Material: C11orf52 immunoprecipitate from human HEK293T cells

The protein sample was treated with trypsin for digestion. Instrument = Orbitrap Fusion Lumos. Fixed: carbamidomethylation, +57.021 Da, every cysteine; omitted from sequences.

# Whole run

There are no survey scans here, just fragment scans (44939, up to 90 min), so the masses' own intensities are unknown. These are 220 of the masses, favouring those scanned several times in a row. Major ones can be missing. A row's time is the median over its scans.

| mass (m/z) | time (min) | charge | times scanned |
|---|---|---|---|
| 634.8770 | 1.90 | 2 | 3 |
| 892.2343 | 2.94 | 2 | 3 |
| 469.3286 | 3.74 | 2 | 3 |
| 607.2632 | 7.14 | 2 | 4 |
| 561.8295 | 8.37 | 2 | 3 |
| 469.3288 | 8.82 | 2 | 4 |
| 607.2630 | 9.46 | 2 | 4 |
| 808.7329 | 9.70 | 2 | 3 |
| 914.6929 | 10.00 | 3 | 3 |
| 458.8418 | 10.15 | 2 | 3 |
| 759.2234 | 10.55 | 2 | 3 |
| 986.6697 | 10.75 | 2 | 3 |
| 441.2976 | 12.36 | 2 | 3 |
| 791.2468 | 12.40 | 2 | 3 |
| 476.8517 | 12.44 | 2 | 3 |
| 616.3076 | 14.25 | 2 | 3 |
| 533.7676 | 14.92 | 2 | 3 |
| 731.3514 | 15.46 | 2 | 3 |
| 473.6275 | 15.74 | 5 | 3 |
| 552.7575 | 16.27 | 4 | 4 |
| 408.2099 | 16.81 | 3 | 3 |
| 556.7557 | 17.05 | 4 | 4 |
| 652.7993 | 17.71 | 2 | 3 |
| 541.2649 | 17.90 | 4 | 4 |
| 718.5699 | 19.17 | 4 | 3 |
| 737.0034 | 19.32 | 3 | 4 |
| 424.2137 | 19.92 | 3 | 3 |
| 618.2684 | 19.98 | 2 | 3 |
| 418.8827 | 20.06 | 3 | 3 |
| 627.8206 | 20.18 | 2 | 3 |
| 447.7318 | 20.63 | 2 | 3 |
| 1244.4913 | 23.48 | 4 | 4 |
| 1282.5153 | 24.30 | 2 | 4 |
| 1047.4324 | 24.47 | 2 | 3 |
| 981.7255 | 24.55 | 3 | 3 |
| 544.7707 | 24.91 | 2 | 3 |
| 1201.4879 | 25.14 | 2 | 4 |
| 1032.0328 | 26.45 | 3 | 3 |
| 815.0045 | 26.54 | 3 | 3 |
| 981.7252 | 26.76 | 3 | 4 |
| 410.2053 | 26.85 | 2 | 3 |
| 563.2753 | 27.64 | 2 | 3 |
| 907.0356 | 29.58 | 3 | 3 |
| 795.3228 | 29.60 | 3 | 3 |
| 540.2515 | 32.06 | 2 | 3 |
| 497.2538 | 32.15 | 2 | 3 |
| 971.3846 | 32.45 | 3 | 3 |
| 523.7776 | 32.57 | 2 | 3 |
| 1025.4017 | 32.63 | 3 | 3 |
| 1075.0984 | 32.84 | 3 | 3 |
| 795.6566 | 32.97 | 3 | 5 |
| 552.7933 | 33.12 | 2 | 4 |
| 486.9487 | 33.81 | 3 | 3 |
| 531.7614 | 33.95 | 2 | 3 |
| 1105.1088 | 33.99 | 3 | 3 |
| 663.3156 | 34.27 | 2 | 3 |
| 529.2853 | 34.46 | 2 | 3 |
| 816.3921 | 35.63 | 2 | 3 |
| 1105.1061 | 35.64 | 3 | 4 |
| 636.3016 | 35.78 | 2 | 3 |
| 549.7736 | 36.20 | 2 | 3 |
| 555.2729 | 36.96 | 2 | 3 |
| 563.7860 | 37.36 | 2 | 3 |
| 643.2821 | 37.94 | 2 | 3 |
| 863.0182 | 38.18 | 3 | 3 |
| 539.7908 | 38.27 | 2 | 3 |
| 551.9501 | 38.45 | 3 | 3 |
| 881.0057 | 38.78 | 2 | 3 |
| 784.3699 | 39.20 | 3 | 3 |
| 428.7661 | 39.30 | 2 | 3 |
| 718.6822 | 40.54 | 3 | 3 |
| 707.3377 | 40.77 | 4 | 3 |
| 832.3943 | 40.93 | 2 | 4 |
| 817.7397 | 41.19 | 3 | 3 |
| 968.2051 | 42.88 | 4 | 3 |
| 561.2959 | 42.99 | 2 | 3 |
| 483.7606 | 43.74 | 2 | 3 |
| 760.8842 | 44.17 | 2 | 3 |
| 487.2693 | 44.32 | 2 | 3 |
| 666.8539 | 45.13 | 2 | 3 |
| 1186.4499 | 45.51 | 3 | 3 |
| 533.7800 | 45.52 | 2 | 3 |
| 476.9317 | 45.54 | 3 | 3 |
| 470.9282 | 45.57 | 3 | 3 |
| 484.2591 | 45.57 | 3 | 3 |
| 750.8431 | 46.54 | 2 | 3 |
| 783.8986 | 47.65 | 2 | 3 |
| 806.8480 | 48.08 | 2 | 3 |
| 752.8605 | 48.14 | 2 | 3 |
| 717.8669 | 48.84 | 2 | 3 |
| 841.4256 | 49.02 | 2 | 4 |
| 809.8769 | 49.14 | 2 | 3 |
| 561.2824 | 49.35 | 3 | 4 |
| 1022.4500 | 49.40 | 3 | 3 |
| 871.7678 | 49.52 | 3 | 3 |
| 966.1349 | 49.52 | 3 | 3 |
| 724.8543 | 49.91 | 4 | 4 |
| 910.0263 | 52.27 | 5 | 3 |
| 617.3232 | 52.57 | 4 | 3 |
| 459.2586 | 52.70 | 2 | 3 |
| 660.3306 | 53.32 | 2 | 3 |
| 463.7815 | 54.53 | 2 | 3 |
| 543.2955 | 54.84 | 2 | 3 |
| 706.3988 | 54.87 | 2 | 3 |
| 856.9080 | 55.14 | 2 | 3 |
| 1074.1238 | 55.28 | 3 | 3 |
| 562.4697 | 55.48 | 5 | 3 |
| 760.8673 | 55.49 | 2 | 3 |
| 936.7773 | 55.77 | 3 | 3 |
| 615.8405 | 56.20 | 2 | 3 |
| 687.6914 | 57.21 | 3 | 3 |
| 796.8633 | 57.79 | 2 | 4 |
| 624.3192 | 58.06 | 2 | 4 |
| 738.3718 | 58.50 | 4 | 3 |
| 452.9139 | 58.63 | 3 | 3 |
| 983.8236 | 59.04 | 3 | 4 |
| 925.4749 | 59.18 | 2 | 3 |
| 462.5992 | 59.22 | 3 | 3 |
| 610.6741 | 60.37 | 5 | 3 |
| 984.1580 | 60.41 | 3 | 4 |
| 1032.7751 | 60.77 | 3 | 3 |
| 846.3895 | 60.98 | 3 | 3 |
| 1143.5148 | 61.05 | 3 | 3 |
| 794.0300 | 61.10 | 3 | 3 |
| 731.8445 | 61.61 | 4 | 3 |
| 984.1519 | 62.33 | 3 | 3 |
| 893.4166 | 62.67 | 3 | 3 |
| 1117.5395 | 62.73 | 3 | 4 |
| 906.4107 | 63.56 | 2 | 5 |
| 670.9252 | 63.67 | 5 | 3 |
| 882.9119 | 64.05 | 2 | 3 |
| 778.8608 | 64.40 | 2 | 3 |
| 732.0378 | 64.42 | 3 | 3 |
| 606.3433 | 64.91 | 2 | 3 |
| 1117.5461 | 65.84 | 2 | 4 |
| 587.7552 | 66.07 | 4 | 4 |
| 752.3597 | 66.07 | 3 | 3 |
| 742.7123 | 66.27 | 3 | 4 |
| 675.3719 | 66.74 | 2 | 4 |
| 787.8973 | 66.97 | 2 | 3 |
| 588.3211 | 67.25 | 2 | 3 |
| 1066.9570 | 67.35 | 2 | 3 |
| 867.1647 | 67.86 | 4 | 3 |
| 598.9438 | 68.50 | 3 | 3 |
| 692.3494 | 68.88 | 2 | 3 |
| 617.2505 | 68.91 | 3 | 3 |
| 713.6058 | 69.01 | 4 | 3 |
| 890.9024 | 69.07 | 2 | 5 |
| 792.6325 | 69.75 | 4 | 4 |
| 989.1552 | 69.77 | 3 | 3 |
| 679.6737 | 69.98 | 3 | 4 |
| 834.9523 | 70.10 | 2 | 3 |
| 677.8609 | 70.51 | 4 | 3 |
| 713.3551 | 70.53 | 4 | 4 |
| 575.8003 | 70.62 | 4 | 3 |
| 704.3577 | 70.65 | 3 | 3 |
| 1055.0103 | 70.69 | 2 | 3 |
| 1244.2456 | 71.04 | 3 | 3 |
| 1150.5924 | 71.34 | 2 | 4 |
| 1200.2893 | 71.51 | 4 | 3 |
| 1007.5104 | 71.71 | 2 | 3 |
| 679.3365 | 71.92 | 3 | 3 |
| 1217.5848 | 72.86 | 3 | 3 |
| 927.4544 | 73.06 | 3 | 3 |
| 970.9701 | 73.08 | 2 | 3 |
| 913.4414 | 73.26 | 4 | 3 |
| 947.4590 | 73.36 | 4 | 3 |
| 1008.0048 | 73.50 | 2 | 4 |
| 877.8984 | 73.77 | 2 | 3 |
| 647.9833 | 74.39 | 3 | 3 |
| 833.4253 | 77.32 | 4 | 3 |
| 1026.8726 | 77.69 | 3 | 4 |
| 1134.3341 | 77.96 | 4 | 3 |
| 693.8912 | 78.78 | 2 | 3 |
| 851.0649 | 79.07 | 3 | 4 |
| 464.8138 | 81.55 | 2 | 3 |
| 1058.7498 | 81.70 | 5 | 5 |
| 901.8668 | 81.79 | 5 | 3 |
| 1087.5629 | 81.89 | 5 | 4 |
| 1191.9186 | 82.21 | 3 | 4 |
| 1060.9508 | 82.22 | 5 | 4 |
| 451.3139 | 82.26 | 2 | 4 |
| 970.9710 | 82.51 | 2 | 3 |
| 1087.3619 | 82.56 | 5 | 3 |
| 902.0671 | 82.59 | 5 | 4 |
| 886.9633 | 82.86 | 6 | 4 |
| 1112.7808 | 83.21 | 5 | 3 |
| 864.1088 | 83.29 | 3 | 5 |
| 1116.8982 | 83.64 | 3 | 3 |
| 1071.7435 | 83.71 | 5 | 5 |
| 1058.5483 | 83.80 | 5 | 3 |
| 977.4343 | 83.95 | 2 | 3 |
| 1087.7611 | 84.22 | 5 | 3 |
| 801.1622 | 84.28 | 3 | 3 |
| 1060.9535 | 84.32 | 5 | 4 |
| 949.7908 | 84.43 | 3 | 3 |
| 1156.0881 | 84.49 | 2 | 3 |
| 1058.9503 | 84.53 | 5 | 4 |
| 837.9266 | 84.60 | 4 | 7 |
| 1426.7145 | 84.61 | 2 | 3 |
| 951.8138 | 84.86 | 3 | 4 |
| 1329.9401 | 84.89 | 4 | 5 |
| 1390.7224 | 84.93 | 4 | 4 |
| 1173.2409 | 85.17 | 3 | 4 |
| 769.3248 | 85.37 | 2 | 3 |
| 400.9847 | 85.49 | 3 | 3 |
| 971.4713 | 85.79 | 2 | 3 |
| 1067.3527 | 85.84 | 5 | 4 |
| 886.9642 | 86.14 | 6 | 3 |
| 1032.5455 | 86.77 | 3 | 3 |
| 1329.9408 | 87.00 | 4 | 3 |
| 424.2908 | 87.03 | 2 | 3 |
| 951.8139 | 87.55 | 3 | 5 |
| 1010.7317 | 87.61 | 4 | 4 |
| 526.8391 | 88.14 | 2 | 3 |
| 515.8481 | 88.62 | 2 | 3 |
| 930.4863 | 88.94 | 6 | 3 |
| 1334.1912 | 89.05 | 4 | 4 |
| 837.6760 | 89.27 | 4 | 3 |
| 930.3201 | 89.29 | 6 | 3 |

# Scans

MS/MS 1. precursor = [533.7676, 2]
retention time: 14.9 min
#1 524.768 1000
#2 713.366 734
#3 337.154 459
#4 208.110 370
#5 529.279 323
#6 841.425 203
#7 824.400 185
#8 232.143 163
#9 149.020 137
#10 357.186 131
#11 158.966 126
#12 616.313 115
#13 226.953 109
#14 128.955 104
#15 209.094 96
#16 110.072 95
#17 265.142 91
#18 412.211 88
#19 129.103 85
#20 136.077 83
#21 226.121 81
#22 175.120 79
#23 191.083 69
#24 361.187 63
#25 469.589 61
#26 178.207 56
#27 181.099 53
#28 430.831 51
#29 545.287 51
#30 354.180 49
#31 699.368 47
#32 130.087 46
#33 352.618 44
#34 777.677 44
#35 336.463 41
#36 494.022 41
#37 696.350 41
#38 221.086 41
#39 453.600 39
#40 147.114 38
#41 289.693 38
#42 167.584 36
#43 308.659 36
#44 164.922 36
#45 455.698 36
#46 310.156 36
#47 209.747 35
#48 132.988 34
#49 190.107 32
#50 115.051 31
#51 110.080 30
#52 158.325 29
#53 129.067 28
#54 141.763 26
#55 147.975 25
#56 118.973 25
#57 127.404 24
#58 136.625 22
Best candidate: QPQPSPAEGR
Confidence: near certain, 99%
Fragment ions:
parent-H2O^2: 524.768
y7: 713.366
b3-NH3: 337.154
b2-H2O: 208.110
y5: 529.279
y8: 841.425
y8-NH3: 824.400
y2: 232.143
y7^2: 357.186
y6: 616.313
b2-NH3: 209.094
y5^2: 265.142
y8-H2O^2: 412.211
b2: 226.121
y1: 175.120
y3: 361.187
b3: 354.180
y6^2: 308.659

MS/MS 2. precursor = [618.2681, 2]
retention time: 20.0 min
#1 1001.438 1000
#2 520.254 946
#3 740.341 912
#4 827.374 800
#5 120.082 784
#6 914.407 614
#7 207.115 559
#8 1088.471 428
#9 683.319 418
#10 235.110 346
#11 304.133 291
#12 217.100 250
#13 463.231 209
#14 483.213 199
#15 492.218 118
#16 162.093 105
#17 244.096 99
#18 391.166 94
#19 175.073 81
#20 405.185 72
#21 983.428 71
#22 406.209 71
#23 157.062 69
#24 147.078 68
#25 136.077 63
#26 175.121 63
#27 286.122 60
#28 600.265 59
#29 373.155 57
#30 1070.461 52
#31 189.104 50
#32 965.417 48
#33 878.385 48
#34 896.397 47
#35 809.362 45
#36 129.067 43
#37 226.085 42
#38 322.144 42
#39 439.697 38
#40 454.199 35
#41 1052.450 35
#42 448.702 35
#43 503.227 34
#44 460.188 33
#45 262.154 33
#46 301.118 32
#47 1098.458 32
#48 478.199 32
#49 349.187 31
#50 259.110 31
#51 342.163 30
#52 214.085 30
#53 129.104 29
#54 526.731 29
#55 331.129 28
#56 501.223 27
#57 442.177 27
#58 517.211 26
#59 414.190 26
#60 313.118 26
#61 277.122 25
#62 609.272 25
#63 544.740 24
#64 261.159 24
Best candidate: FSSSSGYGGGSSR
Confidence: near certain, 99%
Fragment ions:
y11: 1001.438
y6: 520.254
y8: 740.341
y9: 827.374
imm(F): 120.082
y10: 914.407
a2: 207.115
y12: 1088.471
y7: 683.319
b2: 235.110
b3-H2O: 304.133
b2-H2O: 217.100
y5: 463.231
y11-H2O^2: 492.218
b4-H2O: 391.166
internal SS: 175.073
y9-H2O^2: 405.185
y11-H2O: 983.428
y4: 406.209
internal SS-H2O: 157.062
internal SS-CO: 147.078
imm(Y): 136.077
y1: 175.121
y12-H2O: 1070.461
y10-H2O: 896.397
y9-H2O: 809.362
b3: 322.144
y10-H2O^2: 448.702
y6-NH3: 503.227
y2: 262.154
b5-H2O: 478.199
y3: 349.187
y7^2: 342.163
y11^2: 501.223
y9^2: 414.190
parent-H2O^2: 609.272
y12^2: 544.740

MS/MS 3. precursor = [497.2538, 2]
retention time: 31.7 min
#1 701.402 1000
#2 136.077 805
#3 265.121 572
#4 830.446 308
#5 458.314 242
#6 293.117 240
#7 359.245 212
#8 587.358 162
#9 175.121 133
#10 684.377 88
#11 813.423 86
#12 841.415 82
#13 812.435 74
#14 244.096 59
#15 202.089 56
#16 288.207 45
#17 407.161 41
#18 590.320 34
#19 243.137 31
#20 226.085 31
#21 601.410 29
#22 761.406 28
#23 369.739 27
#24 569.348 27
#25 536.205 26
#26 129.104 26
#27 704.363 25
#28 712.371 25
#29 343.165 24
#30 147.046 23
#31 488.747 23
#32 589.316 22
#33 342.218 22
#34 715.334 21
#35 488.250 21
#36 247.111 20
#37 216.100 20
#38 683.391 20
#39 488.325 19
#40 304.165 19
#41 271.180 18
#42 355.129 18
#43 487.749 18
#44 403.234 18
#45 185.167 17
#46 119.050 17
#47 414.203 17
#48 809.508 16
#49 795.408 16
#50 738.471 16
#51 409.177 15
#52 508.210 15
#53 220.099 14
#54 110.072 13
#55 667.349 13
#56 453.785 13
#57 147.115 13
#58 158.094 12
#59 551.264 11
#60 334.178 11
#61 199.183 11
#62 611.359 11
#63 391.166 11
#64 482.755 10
Best candidate: YENEVALR
Confidence: near certain, 99%
Fragment ions:
y6: 701.402
imm(Y): 136.077
a2: 265.121
y7: 830.446
y4: 458.314
b2: 293.117
y3: 359.245
y5: 587.358
y1: 175.121
y6-NH3: 684.377
y7-NH3: 813.423
y7-H2O: 812.435
internal EN: 244.096
y2: 288.207
b3: 407.161
internal EN-H2O: 226.085
y5-H2O: 569.348
b4: 536.205
internal NEV: 343.165
parent-NH3^2: 488.747
y3-NH3: 342.218
parent-H2O^2: 488.250
internal EN-CO: 216.100
y6-H2O: 683.391
y2-NH3: 271.180
internal NEVA: 414.203
a4: 508.210
y1-NH3: 158.094

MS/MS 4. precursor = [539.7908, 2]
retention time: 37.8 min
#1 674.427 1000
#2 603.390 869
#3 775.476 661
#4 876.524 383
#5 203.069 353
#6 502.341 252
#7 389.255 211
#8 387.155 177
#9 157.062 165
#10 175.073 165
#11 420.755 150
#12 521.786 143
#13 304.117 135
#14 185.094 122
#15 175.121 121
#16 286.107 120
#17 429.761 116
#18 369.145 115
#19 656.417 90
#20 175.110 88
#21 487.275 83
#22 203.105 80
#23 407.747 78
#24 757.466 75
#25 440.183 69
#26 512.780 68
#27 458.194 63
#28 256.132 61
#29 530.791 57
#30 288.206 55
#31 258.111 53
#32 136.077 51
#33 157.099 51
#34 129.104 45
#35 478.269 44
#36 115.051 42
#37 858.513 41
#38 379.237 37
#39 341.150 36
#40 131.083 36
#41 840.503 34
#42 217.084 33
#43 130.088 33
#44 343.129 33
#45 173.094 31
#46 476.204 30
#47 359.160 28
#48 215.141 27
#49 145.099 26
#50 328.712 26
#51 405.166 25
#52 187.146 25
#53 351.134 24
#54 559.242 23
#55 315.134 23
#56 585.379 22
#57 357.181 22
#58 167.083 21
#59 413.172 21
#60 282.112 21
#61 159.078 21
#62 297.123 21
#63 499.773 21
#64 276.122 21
Best candidate: DSTTLGKAGTK
Confidence: very likely, 90%
Fragment ions:
y7: 674.427
y8: 775.476
y9: 876.524
b2: 203.069
b4-H2O: 387.155
a2: 175.073
b3: 304.117
internal TT-H2O: 185.094
b3-H2O: 286.107
y9-H2O^2: 429.761
y7-H2O: 656.417
internal TT-CO: 175.110
internal TT: 203.105
y8-H2O: 757.466
parent-H2O^2: 530.791
y1-H2O: 129.104
y9-H2O: 858.513
y8-H2O^2: 379.237
internal GT-CO: 131.083
y1-NH3: 130.088
internal TL: 215.141
y7-H2O^2: 328.712
b4: 405.166
internal TL-CO: 187.146
internal GT: 159.078
a3: 276.122

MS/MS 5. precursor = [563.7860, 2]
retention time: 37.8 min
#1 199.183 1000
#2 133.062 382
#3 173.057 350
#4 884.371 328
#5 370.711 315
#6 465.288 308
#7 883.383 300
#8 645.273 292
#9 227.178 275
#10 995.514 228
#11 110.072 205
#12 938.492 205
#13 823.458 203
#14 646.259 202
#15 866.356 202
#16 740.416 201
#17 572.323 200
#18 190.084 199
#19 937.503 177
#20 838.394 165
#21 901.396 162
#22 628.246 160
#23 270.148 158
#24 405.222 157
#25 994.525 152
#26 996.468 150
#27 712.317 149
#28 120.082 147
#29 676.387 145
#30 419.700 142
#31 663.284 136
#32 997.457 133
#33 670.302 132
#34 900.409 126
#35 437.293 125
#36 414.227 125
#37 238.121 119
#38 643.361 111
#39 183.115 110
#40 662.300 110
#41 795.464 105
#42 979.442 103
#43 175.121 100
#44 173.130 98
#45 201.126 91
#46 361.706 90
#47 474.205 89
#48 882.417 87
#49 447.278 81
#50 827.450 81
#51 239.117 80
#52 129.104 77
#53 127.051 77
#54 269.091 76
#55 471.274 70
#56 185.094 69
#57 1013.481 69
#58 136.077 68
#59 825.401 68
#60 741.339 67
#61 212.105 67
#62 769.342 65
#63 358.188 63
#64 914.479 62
Best candidate: IITHPNFNGN
Confidence: near certain, 99%
Fragment ions:
a2: 199.183
y1: 133.062
y2-NH3: 173.057
b4: 465.288
y8-NH3: 883.383
y6-NH3: 645.273
b2: 227.178
imm(H): 110.072
b7: 823.458
y2: 190.084
b8: 937.503
b9: 994.525
y9-NH3: 996.468
imm(F): 120.082
b6: 676.387
y8: 900.409
a4: 437.293
y6: 662.300
a7: 795.464
b4-H2O: 447.278
internal TH: 239.117
internal PN: 212.105

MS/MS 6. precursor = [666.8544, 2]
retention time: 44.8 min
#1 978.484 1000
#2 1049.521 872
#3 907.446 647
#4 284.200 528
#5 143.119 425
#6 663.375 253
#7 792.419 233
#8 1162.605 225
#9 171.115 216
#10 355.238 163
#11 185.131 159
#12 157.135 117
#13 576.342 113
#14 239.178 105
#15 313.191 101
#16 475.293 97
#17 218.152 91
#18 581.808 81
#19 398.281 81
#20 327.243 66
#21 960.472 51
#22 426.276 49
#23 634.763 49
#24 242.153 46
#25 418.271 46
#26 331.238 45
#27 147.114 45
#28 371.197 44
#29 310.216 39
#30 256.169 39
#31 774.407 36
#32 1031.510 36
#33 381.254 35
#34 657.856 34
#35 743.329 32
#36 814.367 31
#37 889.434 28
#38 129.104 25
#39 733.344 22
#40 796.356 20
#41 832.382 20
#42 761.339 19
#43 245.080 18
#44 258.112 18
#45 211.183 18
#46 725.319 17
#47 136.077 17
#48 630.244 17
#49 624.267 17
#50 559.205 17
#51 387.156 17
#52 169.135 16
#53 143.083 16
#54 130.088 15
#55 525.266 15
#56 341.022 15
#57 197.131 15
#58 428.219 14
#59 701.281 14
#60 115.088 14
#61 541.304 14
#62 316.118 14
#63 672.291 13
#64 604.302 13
Best candidate: GILAADESTGSIAK
Confidence: near certain, 99%
Fragment ions:
y10: 978.484
y11: 1049.521
y9: 907.446
b3: 284.200
a2: 143.119
y7: 663.375
y8: 792.419
y12: 1162.605
b2: 171.115
b4: 355.238
internal LA: 185.131
internal LA-CO: 157.135
y6: 576.342
y5: 475.293
y2: 218.152
y12^2: 581.808
a5: 398.281
a4: 327.243
y10-H2O: 960.472
b5: 426.276
y4: 418.271
y3: 331.238
y1: 147.114
internal LAAD: 371.197
internal LAA: 256.169
y8-H2O: 774.407
y11-H2O: 1031.510
parent-H2O^2: 657.856
y9-H2O: 889.434
y1-H2O: 129.104
internal DE: 245.080
internal AAD: 258.112
internal AADE: 387.156
internal AA: 143.083
y1-NH3: 130.088
y11^2: 525.266
internal AA-CO: 115.088
b6: 541.304
internal ADE: 316.118

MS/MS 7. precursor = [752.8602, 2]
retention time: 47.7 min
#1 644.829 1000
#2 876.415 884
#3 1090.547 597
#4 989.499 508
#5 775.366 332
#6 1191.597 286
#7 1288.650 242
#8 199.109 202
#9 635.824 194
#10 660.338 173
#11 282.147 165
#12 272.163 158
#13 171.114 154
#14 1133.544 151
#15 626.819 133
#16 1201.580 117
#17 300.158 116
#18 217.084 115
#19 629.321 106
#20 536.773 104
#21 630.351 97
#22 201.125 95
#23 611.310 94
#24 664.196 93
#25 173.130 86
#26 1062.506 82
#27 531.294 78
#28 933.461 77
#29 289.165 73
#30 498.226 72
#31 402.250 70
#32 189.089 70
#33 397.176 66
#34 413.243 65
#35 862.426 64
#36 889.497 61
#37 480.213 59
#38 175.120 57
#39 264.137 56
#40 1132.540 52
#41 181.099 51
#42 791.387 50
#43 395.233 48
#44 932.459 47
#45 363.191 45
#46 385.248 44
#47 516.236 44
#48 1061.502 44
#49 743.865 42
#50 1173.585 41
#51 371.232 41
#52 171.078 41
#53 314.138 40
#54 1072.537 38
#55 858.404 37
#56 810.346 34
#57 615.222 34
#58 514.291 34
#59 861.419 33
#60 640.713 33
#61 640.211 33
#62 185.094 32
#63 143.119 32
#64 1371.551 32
Best candidate: TDPTTLTDEEINR
Confidence: near certain, 99%
Fragment ions:
y11^2: 644.829
y7: 876.415
y9: 1090.547
y8: 989.499
y6: 775.366
y10: 1191.597
y11: 1288.650
internal PT: 199.109
y11-H2O^2: 635.824
y5: 660.338
internal PTT-H2O: 282.147
internal PT-CO: 171.114
internal PTT: 300.158
b2: 217.084
b6: 629.321
y9-H2O^2: 536.773
b6-H2O: 611.310
y4: 531.294
y2: 289.165
b5-H2O: 498.226
y3: 402.250
a2: 189.089
b4-H2O: 397.176
internal PTTL: 413.243
y1: 175.120
internal PT-H2O: 181.099
b5: 516.236
parent-H2O^2: 743.865
y10-H2O: 1173.585
b3: 314.138
y9-H2O: 1072.537
y7-H2O: 858.404
internal PTTLT: 514.291
Another precursor seems to contribute: SIAVAEAACPGITDK [z=2] - b2 201.125, b3 272.163, y3 363.191, b4 371.232, y6 630.351, y8 861.419, y9 932.459, y10 1061.502, y11 1132.540

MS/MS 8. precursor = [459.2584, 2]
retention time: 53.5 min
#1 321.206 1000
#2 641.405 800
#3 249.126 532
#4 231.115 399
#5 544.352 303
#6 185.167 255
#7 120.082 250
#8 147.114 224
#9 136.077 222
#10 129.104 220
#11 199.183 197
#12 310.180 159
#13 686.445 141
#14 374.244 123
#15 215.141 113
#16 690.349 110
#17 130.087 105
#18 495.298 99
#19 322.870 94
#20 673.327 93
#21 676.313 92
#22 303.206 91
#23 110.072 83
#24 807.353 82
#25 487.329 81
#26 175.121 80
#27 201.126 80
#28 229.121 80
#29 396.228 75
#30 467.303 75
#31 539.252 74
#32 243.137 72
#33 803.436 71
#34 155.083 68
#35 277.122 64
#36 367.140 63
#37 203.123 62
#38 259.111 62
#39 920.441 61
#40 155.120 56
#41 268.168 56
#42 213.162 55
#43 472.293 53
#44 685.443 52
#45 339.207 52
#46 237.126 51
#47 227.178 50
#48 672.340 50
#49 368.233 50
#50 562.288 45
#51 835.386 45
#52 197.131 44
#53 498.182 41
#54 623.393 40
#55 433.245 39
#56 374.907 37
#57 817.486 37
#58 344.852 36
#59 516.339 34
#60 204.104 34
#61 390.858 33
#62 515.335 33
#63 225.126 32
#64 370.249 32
Best candidate: EFPGLAGVK
Confidence: near certain, 99%
Fragment ions:
y7^2: 321.206
y7: 641.405
a2: 249.126
y6: 544.352
imm(F): 120.082
y1: 147.114
y1-H2O: 129.104
y4: 374.244
y1-NH3: 130.087
internal PGLAGV: 495.298
y3: 303.206
y5: 487.329
internal PGLAG: 396.228
internal PG: 155.083
b2: 277.122
b2-H2O: 259.111
internal PGL: 268.168
internal PGLA: 339.207
b7: 672.340
Another precursor seems to contribute: LVELLMHNDYK [z=3] - b2 213.162, y2 310.180, y4 539.252, y5 676.313, y6 807.353, y7 920.441

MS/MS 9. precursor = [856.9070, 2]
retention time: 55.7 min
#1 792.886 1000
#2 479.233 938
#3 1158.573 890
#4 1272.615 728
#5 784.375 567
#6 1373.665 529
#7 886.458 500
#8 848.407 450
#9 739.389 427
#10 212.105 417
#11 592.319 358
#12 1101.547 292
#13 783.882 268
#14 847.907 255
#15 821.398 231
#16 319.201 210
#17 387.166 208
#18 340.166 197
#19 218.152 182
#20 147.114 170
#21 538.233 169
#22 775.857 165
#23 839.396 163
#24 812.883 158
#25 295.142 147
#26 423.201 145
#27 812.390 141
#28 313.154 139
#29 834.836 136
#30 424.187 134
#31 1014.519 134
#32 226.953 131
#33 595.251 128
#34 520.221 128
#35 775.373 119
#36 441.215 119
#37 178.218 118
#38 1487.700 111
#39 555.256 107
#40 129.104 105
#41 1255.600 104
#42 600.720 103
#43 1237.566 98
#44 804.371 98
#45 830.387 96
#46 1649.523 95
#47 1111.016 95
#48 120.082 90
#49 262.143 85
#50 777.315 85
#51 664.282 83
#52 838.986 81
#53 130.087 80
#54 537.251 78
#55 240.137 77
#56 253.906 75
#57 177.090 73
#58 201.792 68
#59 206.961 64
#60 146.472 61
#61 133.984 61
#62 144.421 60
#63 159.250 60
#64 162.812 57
Best candidate: AGPNTNGSQFFICTAK
Confidence: near certain, 99%
Fragment ions:
y14^2: 792.886
y4: 479.233
y10: 1158.573
y11: 1272.615
y14-NH3^2: 784.375
y12: 1373.665
y7: 886.458
parent-NH3^2: 848.407
y6: 739.389
internal PN: 212.105
y5: 592.319
y9: 1101.547
y14-H2O^2: 783.882
parent-H2O^2: 847.907
y15^2: 821.398
y3: 319.201
internal NTNG: 387.166
b4: 340.166
y2: 218.152
y1: 147.114
b6-NH3: 538.233
y15-NH3^2: 812.883
internal PNT-H2O: 295.142
b5-H2O: 423.201
y15-H2O^2: 812.390
internal PNT: 313.154
b5-NH3: 424.187
y8: 1014.519
b7-NH3: 595.251
b5: 441.215
y13: 1487.700
b6: 555.256
y1-H2O: 129.104
y11-NH3: 1255.600
imm(F): 120.082
y1-NH3: 130.087
b6-H2O: 537.251

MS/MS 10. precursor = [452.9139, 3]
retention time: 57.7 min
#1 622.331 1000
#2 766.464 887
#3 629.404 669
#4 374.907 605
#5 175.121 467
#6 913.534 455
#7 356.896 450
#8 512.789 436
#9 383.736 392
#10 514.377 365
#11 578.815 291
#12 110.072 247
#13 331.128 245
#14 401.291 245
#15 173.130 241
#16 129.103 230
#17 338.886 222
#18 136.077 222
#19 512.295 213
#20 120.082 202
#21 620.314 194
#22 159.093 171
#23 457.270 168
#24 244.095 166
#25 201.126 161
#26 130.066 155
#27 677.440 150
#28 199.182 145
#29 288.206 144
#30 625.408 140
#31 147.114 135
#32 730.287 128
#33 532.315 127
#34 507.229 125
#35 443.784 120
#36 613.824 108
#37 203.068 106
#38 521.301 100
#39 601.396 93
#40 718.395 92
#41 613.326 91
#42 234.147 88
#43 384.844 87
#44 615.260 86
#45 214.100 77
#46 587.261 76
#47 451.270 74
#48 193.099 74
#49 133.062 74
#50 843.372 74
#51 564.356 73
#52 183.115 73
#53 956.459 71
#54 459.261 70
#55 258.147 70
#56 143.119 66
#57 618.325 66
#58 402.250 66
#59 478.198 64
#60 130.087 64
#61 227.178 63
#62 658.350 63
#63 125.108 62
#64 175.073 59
Best candidate: LSDQFHDILIR
Confidence: near certain, 99%
Fragment ions:
y10^2: 622.331
y6: 766.464
y5: 629.404
y1: 175.121
y7: 913.534
y8-NH3^2: 512.789
y6^2: 383.736
y4: 514.377
y9^2: 578.815
imm(H): 110.072
internal SDQ: 331.128
y3: 401.291
a2: 173.130
y8-H2O^2: 512.295
imm(F): 120.082
y7^2: 457.270
internal DQ: 244.095
b2: 201.126
internal IL-CO: 199.182
y2: 288.206
y10-NH3^2: 613.824
internal SD: 203.068
y8^2: 521.301
y10-H2O^2: 613.326
b7: 843.372
b2-H2O: 183.115
b8: 956.459
internal SDQF: 478.198
internal IL: 227.178
internal SD-CO: 175.073

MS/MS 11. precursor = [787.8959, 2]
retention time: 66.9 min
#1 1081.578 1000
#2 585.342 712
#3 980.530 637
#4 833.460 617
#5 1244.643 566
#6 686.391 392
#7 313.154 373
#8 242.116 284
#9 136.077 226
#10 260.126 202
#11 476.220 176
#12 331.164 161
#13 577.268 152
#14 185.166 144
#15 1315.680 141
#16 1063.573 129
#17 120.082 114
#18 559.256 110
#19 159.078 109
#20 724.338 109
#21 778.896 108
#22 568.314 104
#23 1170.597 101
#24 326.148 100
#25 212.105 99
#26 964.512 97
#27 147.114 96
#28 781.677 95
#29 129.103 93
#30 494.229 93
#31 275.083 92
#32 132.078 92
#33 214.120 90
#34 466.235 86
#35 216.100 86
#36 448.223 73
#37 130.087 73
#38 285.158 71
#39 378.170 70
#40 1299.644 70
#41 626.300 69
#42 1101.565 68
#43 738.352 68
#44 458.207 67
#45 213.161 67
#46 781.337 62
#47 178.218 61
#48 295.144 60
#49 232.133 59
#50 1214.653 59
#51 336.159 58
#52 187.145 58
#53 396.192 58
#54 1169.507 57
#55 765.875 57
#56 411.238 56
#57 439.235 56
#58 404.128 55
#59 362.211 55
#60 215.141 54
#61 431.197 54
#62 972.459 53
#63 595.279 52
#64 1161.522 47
Best candidate: TGTAYTFFTPNNIK
Confidence: near certain, 99%
Fragment ions:
y9: 1081.578
y5: 585.342
y8: 980.530
y7: 833.460
y10: 1244.643
y6: 686.391
b4-H2O: 313.154
b3-H2O: 242.116
imm(Y): 136.077
b3: 260.126
b5-H2O: 476.220
b4: 331.164
b6-H2O: 577.268
y11: 1315.680
y9-H2O: 1063.573
imm(F): 120.082
internal YTFF: 559.256
b2: 159.078
b7-H2O: 724.338
parent-H2O^2: 778.896
y5-NH3: 568.314
internal PNN: 326.148
internal PN: 212.105
y1: 147.114
y1-H2O: 129.103
b5: 494.229
a5: 466.235
y1-NH3: 130.087
a3: 232.133
internal TAY: 336.159
internal PNNI: 439.235
b9-H2O: 972.459
b6: 595.279

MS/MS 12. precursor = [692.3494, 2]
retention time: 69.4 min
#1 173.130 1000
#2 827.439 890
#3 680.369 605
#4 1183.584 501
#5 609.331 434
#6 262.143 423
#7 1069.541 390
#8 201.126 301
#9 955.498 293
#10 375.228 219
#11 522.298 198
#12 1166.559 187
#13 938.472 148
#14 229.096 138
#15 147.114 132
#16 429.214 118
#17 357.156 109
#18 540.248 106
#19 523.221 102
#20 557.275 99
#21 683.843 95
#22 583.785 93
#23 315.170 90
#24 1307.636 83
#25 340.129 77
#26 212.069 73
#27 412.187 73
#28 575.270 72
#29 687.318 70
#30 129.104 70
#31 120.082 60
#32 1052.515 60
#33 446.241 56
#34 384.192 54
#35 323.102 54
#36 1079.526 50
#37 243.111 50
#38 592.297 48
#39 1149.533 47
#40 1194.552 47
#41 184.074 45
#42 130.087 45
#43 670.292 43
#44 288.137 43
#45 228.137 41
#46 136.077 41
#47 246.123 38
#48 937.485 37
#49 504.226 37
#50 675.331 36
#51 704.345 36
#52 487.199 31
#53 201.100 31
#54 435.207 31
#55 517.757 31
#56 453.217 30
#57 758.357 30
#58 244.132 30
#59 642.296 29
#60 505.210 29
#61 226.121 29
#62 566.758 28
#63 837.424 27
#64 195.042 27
Best candidate: SLNNQFASFIDK
Confidence: near certain, 99%
Fragment ions:
a2: 173.130
y7: 827.439
y6: 680.369
y10: 1183.584
y5: 609.331
y2: 262.143
y9: 1069.541
b2: 201.126
y8: 955.498
y3: 375.228
y4: 522.298
y10-NH3: 1166.559
y8-NH3: 938.472
internal NN: 229.096
y1: 147.114
b4: 429.214
internal NNQ: 357.156
b5-NH3: 540.248
b5: 557.275
parent-NH3^2: 683.843
y10-NH3^2: 583.785
b3: 315.170
b4-NH3: 412.187
b6-NH3: 687.318
y1-H2O: 129.104
imm(F): 120.082
y9-NH3: 1052.515
internal NQ: 243.111
y10^2: 592.297
y1-NH3: 130.087
internal LN: 228.137
y8-H2O: 937.485
internal NNQF: 504.226
b6: 704.345
internal NN-CO: 201.100
internal FASF: 453.217
b7-NH3: 758.357
y2-H2O: 244.132

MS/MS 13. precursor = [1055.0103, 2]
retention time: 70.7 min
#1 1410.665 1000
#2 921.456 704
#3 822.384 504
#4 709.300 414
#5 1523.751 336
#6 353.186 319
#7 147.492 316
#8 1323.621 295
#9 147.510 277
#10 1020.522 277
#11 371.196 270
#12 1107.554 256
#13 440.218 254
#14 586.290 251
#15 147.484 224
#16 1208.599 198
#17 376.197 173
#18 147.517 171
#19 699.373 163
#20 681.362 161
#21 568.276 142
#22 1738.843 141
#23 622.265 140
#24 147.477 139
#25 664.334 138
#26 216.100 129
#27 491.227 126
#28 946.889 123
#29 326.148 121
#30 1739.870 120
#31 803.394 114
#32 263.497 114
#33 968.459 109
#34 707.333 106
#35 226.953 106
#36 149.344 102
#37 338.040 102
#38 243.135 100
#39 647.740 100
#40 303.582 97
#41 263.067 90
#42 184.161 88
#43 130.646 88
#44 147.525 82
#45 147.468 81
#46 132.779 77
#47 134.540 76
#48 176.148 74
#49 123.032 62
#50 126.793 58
Best candidate: ELQSQISDTSVVLSMDNSR
Confidence: near certain, 99%
Fragment ions:
y13: 1410.665
y8: 921.456
y7: 822.384
y6: 709.300
y14: 1523.751
b3-H2O: 353.186
y12: 1323.621
y9: 1020.522
b3: 371.196
y10: 1107.554
b4-H2O: 440.218
b5: 586.290
y11: 1208.599
y3: 376.197
b6: 699.373
b6-H2O: 681.362
b5-H2O: 568.276
y16: 1738.843
y5: 622.265
internal QS: 216.100
y4: 491.227
b2: 243.135

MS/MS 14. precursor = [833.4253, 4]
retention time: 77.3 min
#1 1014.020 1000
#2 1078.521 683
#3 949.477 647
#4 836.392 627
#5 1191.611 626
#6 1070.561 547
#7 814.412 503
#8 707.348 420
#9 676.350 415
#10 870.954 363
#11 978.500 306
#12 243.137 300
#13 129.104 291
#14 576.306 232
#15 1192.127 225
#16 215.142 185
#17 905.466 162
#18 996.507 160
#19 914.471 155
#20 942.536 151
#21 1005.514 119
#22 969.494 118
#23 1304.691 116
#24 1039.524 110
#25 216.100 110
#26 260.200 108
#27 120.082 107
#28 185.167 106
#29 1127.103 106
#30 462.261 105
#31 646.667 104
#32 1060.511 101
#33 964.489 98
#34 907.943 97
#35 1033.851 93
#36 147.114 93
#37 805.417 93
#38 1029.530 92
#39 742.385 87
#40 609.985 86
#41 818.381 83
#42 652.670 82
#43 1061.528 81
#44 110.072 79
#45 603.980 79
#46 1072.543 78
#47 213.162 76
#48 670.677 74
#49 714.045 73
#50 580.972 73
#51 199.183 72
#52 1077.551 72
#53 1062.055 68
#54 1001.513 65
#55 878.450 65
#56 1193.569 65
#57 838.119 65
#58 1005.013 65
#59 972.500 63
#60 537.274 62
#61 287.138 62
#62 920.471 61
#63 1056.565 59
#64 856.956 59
Best candidate: IVKPNGEKPDEFESGISQALLELEMNSDLK
Confidence: near certain, 99%
Fragment ions:
b19^2: 1014.020
y9: 1078.521
y8: 949.477
y7: 836.392
y10: 1191.611
b20^2: 1070.561
b15^2: 814.412
y6: 707.348
b19^3: 676.350
b16^2: 870.954
b18^2: 978.500
internal LE: 243.137
y1-H2O: 129.104
y5: 576.306
internal LE-CO: 215.142
b17-H2O^2: 905.466
b17^2: 914.471
b19-NH3^2: 1005.514
b18-H2O^2: 969.494
y11: 1304.691
internal SQ: 216.100
y2: 260.200
imm(F): 120.082
a2: 185.167
b21^2: 1127.103
y4: 462.261
y9-H2O: 1060.511
y1: 147.114
b13^2: 742.385
b17^3: 609.985
y7-H2O: 818.381
b18^3: 652.670
b2: 213.162
b20^3: 714.045
b16^3: 580.972
b20-NH3^2: 1062.055
b19-H2O^2: 1005.013
internal SQA: 287.138

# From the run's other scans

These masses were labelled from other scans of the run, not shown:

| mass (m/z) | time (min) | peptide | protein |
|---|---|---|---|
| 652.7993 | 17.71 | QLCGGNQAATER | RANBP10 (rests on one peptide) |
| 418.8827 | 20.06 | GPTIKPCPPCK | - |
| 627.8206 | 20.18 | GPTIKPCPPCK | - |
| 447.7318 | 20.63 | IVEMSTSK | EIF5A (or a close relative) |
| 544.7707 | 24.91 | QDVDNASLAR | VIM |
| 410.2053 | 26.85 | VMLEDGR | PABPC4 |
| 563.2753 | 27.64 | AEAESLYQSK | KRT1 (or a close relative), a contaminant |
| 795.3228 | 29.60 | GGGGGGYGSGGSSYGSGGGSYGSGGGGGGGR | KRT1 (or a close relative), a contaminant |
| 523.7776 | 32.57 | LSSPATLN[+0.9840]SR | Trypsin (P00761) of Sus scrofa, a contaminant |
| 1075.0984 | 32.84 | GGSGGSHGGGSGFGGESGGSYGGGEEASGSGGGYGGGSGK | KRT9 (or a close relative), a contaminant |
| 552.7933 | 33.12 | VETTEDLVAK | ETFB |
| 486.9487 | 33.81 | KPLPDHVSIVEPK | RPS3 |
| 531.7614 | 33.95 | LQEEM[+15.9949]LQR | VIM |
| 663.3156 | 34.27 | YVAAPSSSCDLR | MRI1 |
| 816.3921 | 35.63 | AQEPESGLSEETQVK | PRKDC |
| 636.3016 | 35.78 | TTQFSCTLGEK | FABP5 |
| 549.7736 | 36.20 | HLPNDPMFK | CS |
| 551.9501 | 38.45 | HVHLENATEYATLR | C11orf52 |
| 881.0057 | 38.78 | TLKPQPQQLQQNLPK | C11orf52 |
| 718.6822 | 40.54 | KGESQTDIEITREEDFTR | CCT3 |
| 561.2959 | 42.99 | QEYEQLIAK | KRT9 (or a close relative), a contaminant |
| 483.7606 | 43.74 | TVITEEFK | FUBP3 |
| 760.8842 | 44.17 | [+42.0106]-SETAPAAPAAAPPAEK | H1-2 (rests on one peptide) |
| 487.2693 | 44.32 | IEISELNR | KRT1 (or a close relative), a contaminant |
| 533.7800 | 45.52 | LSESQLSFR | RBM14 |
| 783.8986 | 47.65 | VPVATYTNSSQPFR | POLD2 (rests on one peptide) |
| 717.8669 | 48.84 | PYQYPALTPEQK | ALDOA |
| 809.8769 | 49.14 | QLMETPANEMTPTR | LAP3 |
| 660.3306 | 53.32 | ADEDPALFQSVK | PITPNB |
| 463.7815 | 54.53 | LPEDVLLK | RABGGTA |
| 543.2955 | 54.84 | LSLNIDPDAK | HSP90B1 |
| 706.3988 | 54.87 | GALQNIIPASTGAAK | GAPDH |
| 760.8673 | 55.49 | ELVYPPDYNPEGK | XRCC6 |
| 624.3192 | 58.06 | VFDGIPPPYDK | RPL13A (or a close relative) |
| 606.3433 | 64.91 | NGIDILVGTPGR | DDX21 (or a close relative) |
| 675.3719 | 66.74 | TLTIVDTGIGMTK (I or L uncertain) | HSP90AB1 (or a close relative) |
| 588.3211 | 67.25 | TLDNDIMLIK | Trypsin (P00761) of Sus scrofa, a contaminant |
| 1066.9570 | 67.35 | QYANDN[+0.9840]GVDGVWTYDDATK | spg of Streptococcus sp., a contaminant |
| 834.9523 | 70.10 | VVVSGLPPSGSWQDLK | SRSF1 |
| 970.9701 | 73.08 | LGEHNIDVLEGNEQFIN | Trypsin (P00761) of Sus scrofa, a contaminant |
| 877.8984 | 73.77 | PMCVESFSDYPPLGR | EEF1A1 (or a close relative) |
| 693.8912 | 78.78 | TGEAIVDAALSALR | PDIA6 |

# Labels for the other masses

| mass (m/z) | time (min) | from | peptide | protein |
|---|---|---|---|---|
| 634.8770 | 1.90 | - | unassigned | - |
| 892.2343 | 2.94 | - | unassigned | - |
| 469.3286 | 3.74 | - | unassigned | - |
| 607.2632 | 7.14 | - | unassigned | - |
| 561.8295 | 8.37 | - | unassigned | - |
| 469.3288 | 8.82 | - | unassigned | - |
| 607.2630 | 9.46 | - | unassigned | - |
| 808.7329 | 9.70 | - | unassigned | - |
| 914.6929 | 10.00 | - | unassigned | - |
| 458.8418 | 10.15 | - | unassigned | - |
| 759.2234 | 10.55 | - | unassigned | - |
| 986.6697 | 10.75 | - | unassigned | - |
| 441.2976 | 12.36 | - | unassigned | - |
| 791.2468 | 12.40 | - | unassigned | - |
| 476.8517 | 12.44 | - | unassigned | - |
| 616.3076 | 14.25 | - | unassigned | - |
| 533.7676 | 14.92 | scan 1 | QPQPSPAEGR | MARS1 |
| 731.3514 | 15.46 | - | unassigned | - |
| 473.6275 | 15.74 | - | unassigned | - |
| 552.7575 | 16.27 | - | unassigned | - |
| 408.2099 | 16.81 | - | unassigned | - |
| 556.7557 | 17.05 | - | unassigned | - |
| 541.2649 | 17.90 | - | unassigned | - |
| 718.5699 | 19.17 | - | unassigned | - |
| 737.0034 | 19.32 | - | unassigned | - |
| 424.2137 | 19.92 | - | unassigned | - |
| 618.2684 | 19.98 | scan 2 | FSSSSGYGGGSSR | KRT9 (or a close relative), a contaminant |
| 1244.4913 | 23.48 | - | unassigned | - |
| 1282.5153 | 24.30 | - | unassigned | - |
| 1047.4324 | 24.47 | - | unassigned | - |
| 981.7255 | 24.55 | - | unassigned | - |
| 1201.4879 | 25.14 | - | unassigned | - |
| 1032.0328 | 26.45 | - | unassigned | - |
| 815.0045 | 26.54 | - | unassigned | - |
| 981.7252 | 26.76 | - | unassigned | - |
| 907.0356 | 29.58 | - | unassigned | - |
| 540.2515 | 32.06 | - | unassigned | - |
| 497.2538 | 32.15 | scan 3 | YENEVALR | KRT10 (or a close relative), a contaminant |
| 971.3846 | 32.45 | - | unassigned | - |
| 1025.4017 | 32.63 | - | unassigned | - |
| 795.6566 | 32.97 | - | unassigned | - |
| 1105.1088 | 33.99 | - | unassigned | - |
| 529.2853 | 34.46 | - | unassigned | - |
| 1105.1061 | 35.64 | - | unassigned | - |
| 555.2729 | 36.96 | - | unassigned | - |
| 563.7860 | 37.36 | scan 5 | IITHPNFNGN | Trypsin (P00761) of Sus scrofa, a contaminant |
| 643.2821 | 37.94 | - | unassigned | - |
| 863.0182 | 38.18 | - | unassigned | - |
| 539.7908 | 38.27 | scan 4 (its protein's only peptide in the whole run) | DSTTLGKAGTK | SP7 (rests on one peptide) |
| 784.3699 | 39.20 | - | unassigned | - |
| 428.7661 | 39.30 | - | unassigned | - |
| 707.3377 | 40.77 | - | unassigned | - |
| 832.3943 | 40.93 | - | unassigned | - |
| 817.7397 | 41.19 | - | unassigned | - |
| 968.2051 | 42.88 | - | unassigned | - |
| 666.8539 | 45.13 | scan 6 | GILAADESTGSIAK | ALDOA |
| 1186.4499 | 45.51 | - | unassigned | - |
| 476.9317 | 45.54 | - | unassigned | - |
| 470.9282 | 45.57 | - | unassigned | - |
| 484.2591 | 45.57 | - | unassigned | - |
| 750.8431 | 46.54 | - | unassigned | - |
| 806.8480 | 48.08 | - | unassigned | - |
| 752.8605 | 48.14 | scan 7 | TDPTTLTDEEINR | MTHFD1 |
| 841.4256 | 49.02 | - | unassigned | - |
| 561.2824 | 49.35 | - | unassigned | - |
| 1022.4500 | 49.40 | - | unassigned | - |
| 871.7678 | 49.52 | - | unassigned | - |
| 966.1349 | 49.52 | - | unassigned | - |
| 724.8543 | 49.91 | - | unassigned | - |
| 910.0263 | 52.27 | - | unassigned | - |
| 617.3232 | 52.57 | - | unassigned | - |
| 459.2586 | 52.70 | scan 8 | EFPGLAGVK | TXNDC5 |
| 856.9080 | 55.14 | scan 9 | AGPNTNGSQFFICTAK | PPIA (or a close relative) |
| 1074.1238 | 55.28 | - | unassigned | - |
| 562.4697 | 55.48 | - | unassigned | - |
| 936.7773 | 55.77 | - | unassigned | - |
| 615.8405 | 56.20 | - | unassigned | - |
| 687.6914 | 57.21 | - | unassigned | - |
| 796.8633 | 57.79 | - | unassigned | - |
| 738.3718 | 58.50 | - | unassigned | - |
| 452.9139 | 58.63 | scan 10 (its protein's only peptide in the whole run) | LSDQFHDILIR | PDCD6 (rests on one peptide) |
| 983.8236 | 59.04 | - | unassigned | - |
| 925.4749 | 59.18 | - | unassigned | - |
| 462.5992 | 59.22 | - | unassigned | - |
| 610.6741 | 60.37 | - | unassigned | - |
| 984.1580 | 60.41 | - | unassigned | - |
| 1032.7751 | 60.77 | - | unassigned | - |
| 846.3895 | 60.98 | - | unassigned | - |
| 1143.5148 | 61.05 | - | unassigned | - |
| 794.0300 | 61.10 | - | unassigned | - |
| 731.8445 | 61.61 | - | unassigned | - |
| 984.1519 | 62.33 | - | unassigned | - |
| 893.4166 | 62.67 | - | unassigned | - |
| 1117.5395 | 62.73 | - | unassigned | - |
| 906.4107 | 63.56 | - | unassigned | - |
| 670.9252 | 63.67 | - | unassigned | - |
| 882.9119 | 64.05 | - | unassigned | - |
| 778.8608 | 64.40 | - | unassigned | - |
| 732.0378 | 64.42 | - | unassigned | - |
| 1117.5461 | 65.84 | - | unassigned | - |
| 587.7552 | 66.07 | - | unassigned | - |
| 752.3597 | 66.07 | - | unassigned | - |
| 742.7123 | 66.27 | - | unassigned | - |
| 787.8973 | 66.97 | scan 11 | TGTAYTFFTPNNIK | DDX5 |
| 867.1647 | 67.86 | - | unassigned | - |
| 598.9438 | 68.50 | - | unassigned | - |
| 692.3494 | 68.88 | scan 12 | SLNNQFASFIDK | KRT1 (or a close relative), a contaminant |
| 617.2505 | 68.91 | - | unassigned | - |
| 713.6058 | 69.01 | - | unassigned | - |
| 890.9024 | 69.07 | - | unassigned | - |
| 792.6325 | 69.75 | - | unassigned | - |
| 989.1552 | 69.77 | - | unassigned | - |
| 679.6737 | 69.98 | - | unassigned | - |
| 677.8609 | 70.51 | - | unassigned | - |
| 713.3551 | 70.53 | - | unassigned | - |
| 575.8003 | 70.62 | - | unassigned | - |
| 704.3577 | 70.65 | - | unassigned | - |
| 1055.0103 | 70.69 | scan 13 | ELQSQISDTSVVLSMDNSR | KRT8 (or a close relative) |
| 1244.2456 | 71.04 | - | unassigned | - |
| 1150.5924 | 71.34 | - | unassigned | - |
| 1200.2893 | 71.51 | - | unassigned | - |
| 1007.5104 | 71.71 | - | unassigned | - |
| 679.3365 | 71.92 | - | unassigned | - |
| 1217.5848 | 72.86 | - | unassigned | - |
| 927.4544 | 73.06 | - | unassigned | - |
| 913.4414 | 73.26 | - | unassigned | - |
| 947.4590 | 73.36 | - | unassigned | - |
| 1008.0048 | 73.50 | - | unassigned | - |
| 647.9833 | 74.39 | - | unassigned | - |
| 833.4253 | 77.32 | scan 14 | IVKPNGEKPDEFESGISQALLELEMNSDLK | RPS7 |
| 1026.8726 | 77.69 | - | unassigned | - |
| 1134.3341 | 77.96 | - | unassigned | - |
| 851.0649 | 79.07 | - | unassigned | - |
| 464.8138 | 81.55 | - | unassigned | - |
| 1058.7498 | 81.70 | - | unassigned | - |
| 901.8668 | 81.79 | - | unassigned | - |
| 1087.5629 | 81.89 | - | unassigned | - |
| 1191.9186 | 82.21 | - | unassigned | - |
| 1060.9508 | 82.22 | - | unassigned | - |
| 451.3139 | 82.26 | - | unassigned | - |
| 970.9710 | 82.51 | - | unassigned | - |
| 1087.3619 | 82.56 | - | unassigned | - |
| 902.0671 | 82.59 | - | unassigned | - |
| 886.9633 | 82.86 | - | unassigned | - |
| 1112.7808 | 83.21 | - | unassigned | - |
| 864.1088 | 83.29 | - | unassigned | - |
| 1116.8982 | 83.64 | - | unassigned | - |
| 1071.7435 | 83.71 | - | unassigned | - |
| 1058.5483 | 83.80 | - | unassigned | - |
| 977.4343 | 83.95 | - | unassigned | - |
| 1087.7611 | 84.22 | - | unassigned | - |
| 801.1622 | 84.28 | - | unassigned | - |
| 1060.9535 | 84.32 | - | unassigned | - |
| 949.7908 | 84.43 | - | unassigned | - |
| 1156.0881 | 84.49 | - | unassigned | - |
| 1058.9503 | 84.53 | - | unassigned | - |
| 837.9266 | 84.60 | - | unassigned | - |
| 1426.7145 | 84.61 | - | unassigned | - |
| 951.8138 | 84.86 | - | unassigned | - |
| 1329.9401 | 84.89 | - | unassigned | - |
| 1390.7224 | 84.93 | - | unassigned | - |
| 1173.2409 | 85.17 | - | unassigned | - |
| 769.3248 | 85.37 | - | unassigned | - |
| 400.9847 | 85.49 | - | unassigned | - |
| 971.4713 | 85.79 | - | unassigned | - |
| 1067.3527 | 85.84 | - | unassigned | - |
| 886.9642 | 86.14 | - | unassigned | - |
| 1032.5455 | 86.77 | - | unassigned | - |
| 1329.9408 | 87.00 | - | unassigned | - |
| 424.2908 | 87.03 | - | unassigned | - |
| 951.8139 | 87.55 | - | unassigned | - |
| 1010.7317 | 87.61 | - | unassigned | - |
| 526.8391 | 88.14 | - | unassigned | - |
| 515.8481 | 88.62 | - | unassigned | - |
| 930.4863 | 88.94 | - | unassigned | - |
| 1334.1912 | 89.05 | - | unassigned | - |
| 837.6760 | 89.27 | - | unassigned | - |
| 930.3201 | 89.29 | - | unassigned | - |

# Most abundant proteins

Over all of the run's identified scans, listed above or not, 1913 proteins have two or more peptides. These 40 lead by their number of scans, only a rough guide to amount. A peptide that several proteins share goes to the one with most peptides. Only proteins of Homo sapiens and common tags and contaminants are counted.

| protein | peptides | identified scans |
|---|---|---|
| Trypsin (P00761, Sus scrofa), a common contaminant | 36 | 204 |
| Keratin, type II cytoskeletal 1 (KRT1, P04264), a common contaminant | 58 | 176 |
| Keratin, type I cytoskeletal 9 (KRT9, P35527), a common contaminant | 47 | 144 |
| DNA-dependent protein kinase catalytic subunit (PRKDC, P78527) | 103 | 119 |
| Keratin, type I cytoskeletal 10 (KRT10, P13645), a common contaminant | 44 | 102 |
| Tubulin beta-4B chain (TUBB4B, P68371) | 32 | 94 |
| Fatty acid synthase (FASN, P49327) | 66 | 83 |
| Cytoplasmic dynein 1 heavy chain 1 (DYNC1H1, Q14204) | 69 | 75 |
| Clathrin heavy chain 1 (CLTC, Q00610) | 55 | 72 |
| Uncharacterized protein C11orf52 (C11orf52, Q96A22) | 25 | 63 |
| Keratin, type II cytoskeletal 2 epidermal (KRT2, P35908), a common contaminant | 37 | 61 |
| Filamin-A (FLNA, P21333) | 55 | 58 |
| Elongation factor 2 (EEF2, P13639) | 39 | 58 |
| Keratin, type I cytoskeletal 16 (KRT16, P08779), a common contaminant | 36 | 58 |
| Vimentin (VIM, P08670) | 32 | 58 |
| Heat shock protein HSP 90-beta (HSP90AB1, P08238) | 30 | 55 |
| Desmoplakin (DSP, P15924) | 51 | 53 |
| Bifunctional glutamate/proline--tRNA ligase (EPRS1, P07814) | 38 | 51 |
| Elongation factor 1-alpha 1 (EEF1A1, P68104) (or a close relative) | 22 | 49 |
| Tubulin alpha-1B chain (TUBA1B, P68363) (or a close relative) | 22 | 47 |
| Multifunctional protein CAD (CAD, P27708) | 41 | 44 |
| Albumin (ALB, P02769, Bos taurus), a common contaminant | 31 | 43 |
| Keratin, type II cytoskeletal 6A (KRT6A, P02538), a common contaminant | 29 | 41 |
| Pyruvate kinase PKM (PKM, P14618) | 26 | 41 |
| Heat shock 70 kDa protein 1A (HSPA1A, P0DMV8) | 23 | 40 |
| Actin, cytoplasmic 2 (ACTG1, P63261) | 19 | 39 |
| Filamin-B (FLNB, O75369) | 36 | 38 |
| T-complex protein 1 subunit alpha (TCP1, P17987) | 24 | 38 |
| Heterogeneous nuclear ribonucleoprotein M (HNRNPM, P52272) | 29 | 37 |
| Pre-mRNA-processing-splicing factor 8 (PRPF8, Q6P2Q9) | 33 | 36 |
| Myosin-9 (MYH9, P35579) | 31 | 36 |
| ATP-dependent RNA helicase A (DHX9, Q08211) | 30 | 36 |
| Heat shock cognate 71 kDa protein (HSPA8, P11142) | 19 | 36 |
| Alpha-enolase (ENO1, P06733) | 18 | 35 |
| U5 small nuclear ribonucleoprotein 200 kDa helicase (SNRNP200, O75643) | 32 | 34 |
| C-1-tetrahydrofolate synthase, cytoplasmic (MTHFD1, P11586) | 30 | 34 |
| Keratin, type I cytoskeletal 14 (KRT14, P02533), a common contaminant | 17 | 34 |
| T-complex protein 1 subunit theta (CCT8, P50990) | 27 | 33 |
| Eukaryotic initiation factor 4A-I (EIF4A1, P60842) | 23 | 33 |
| T-complex protein 1 subunit epsilon (CCT5, P48643) | 26 | 32 |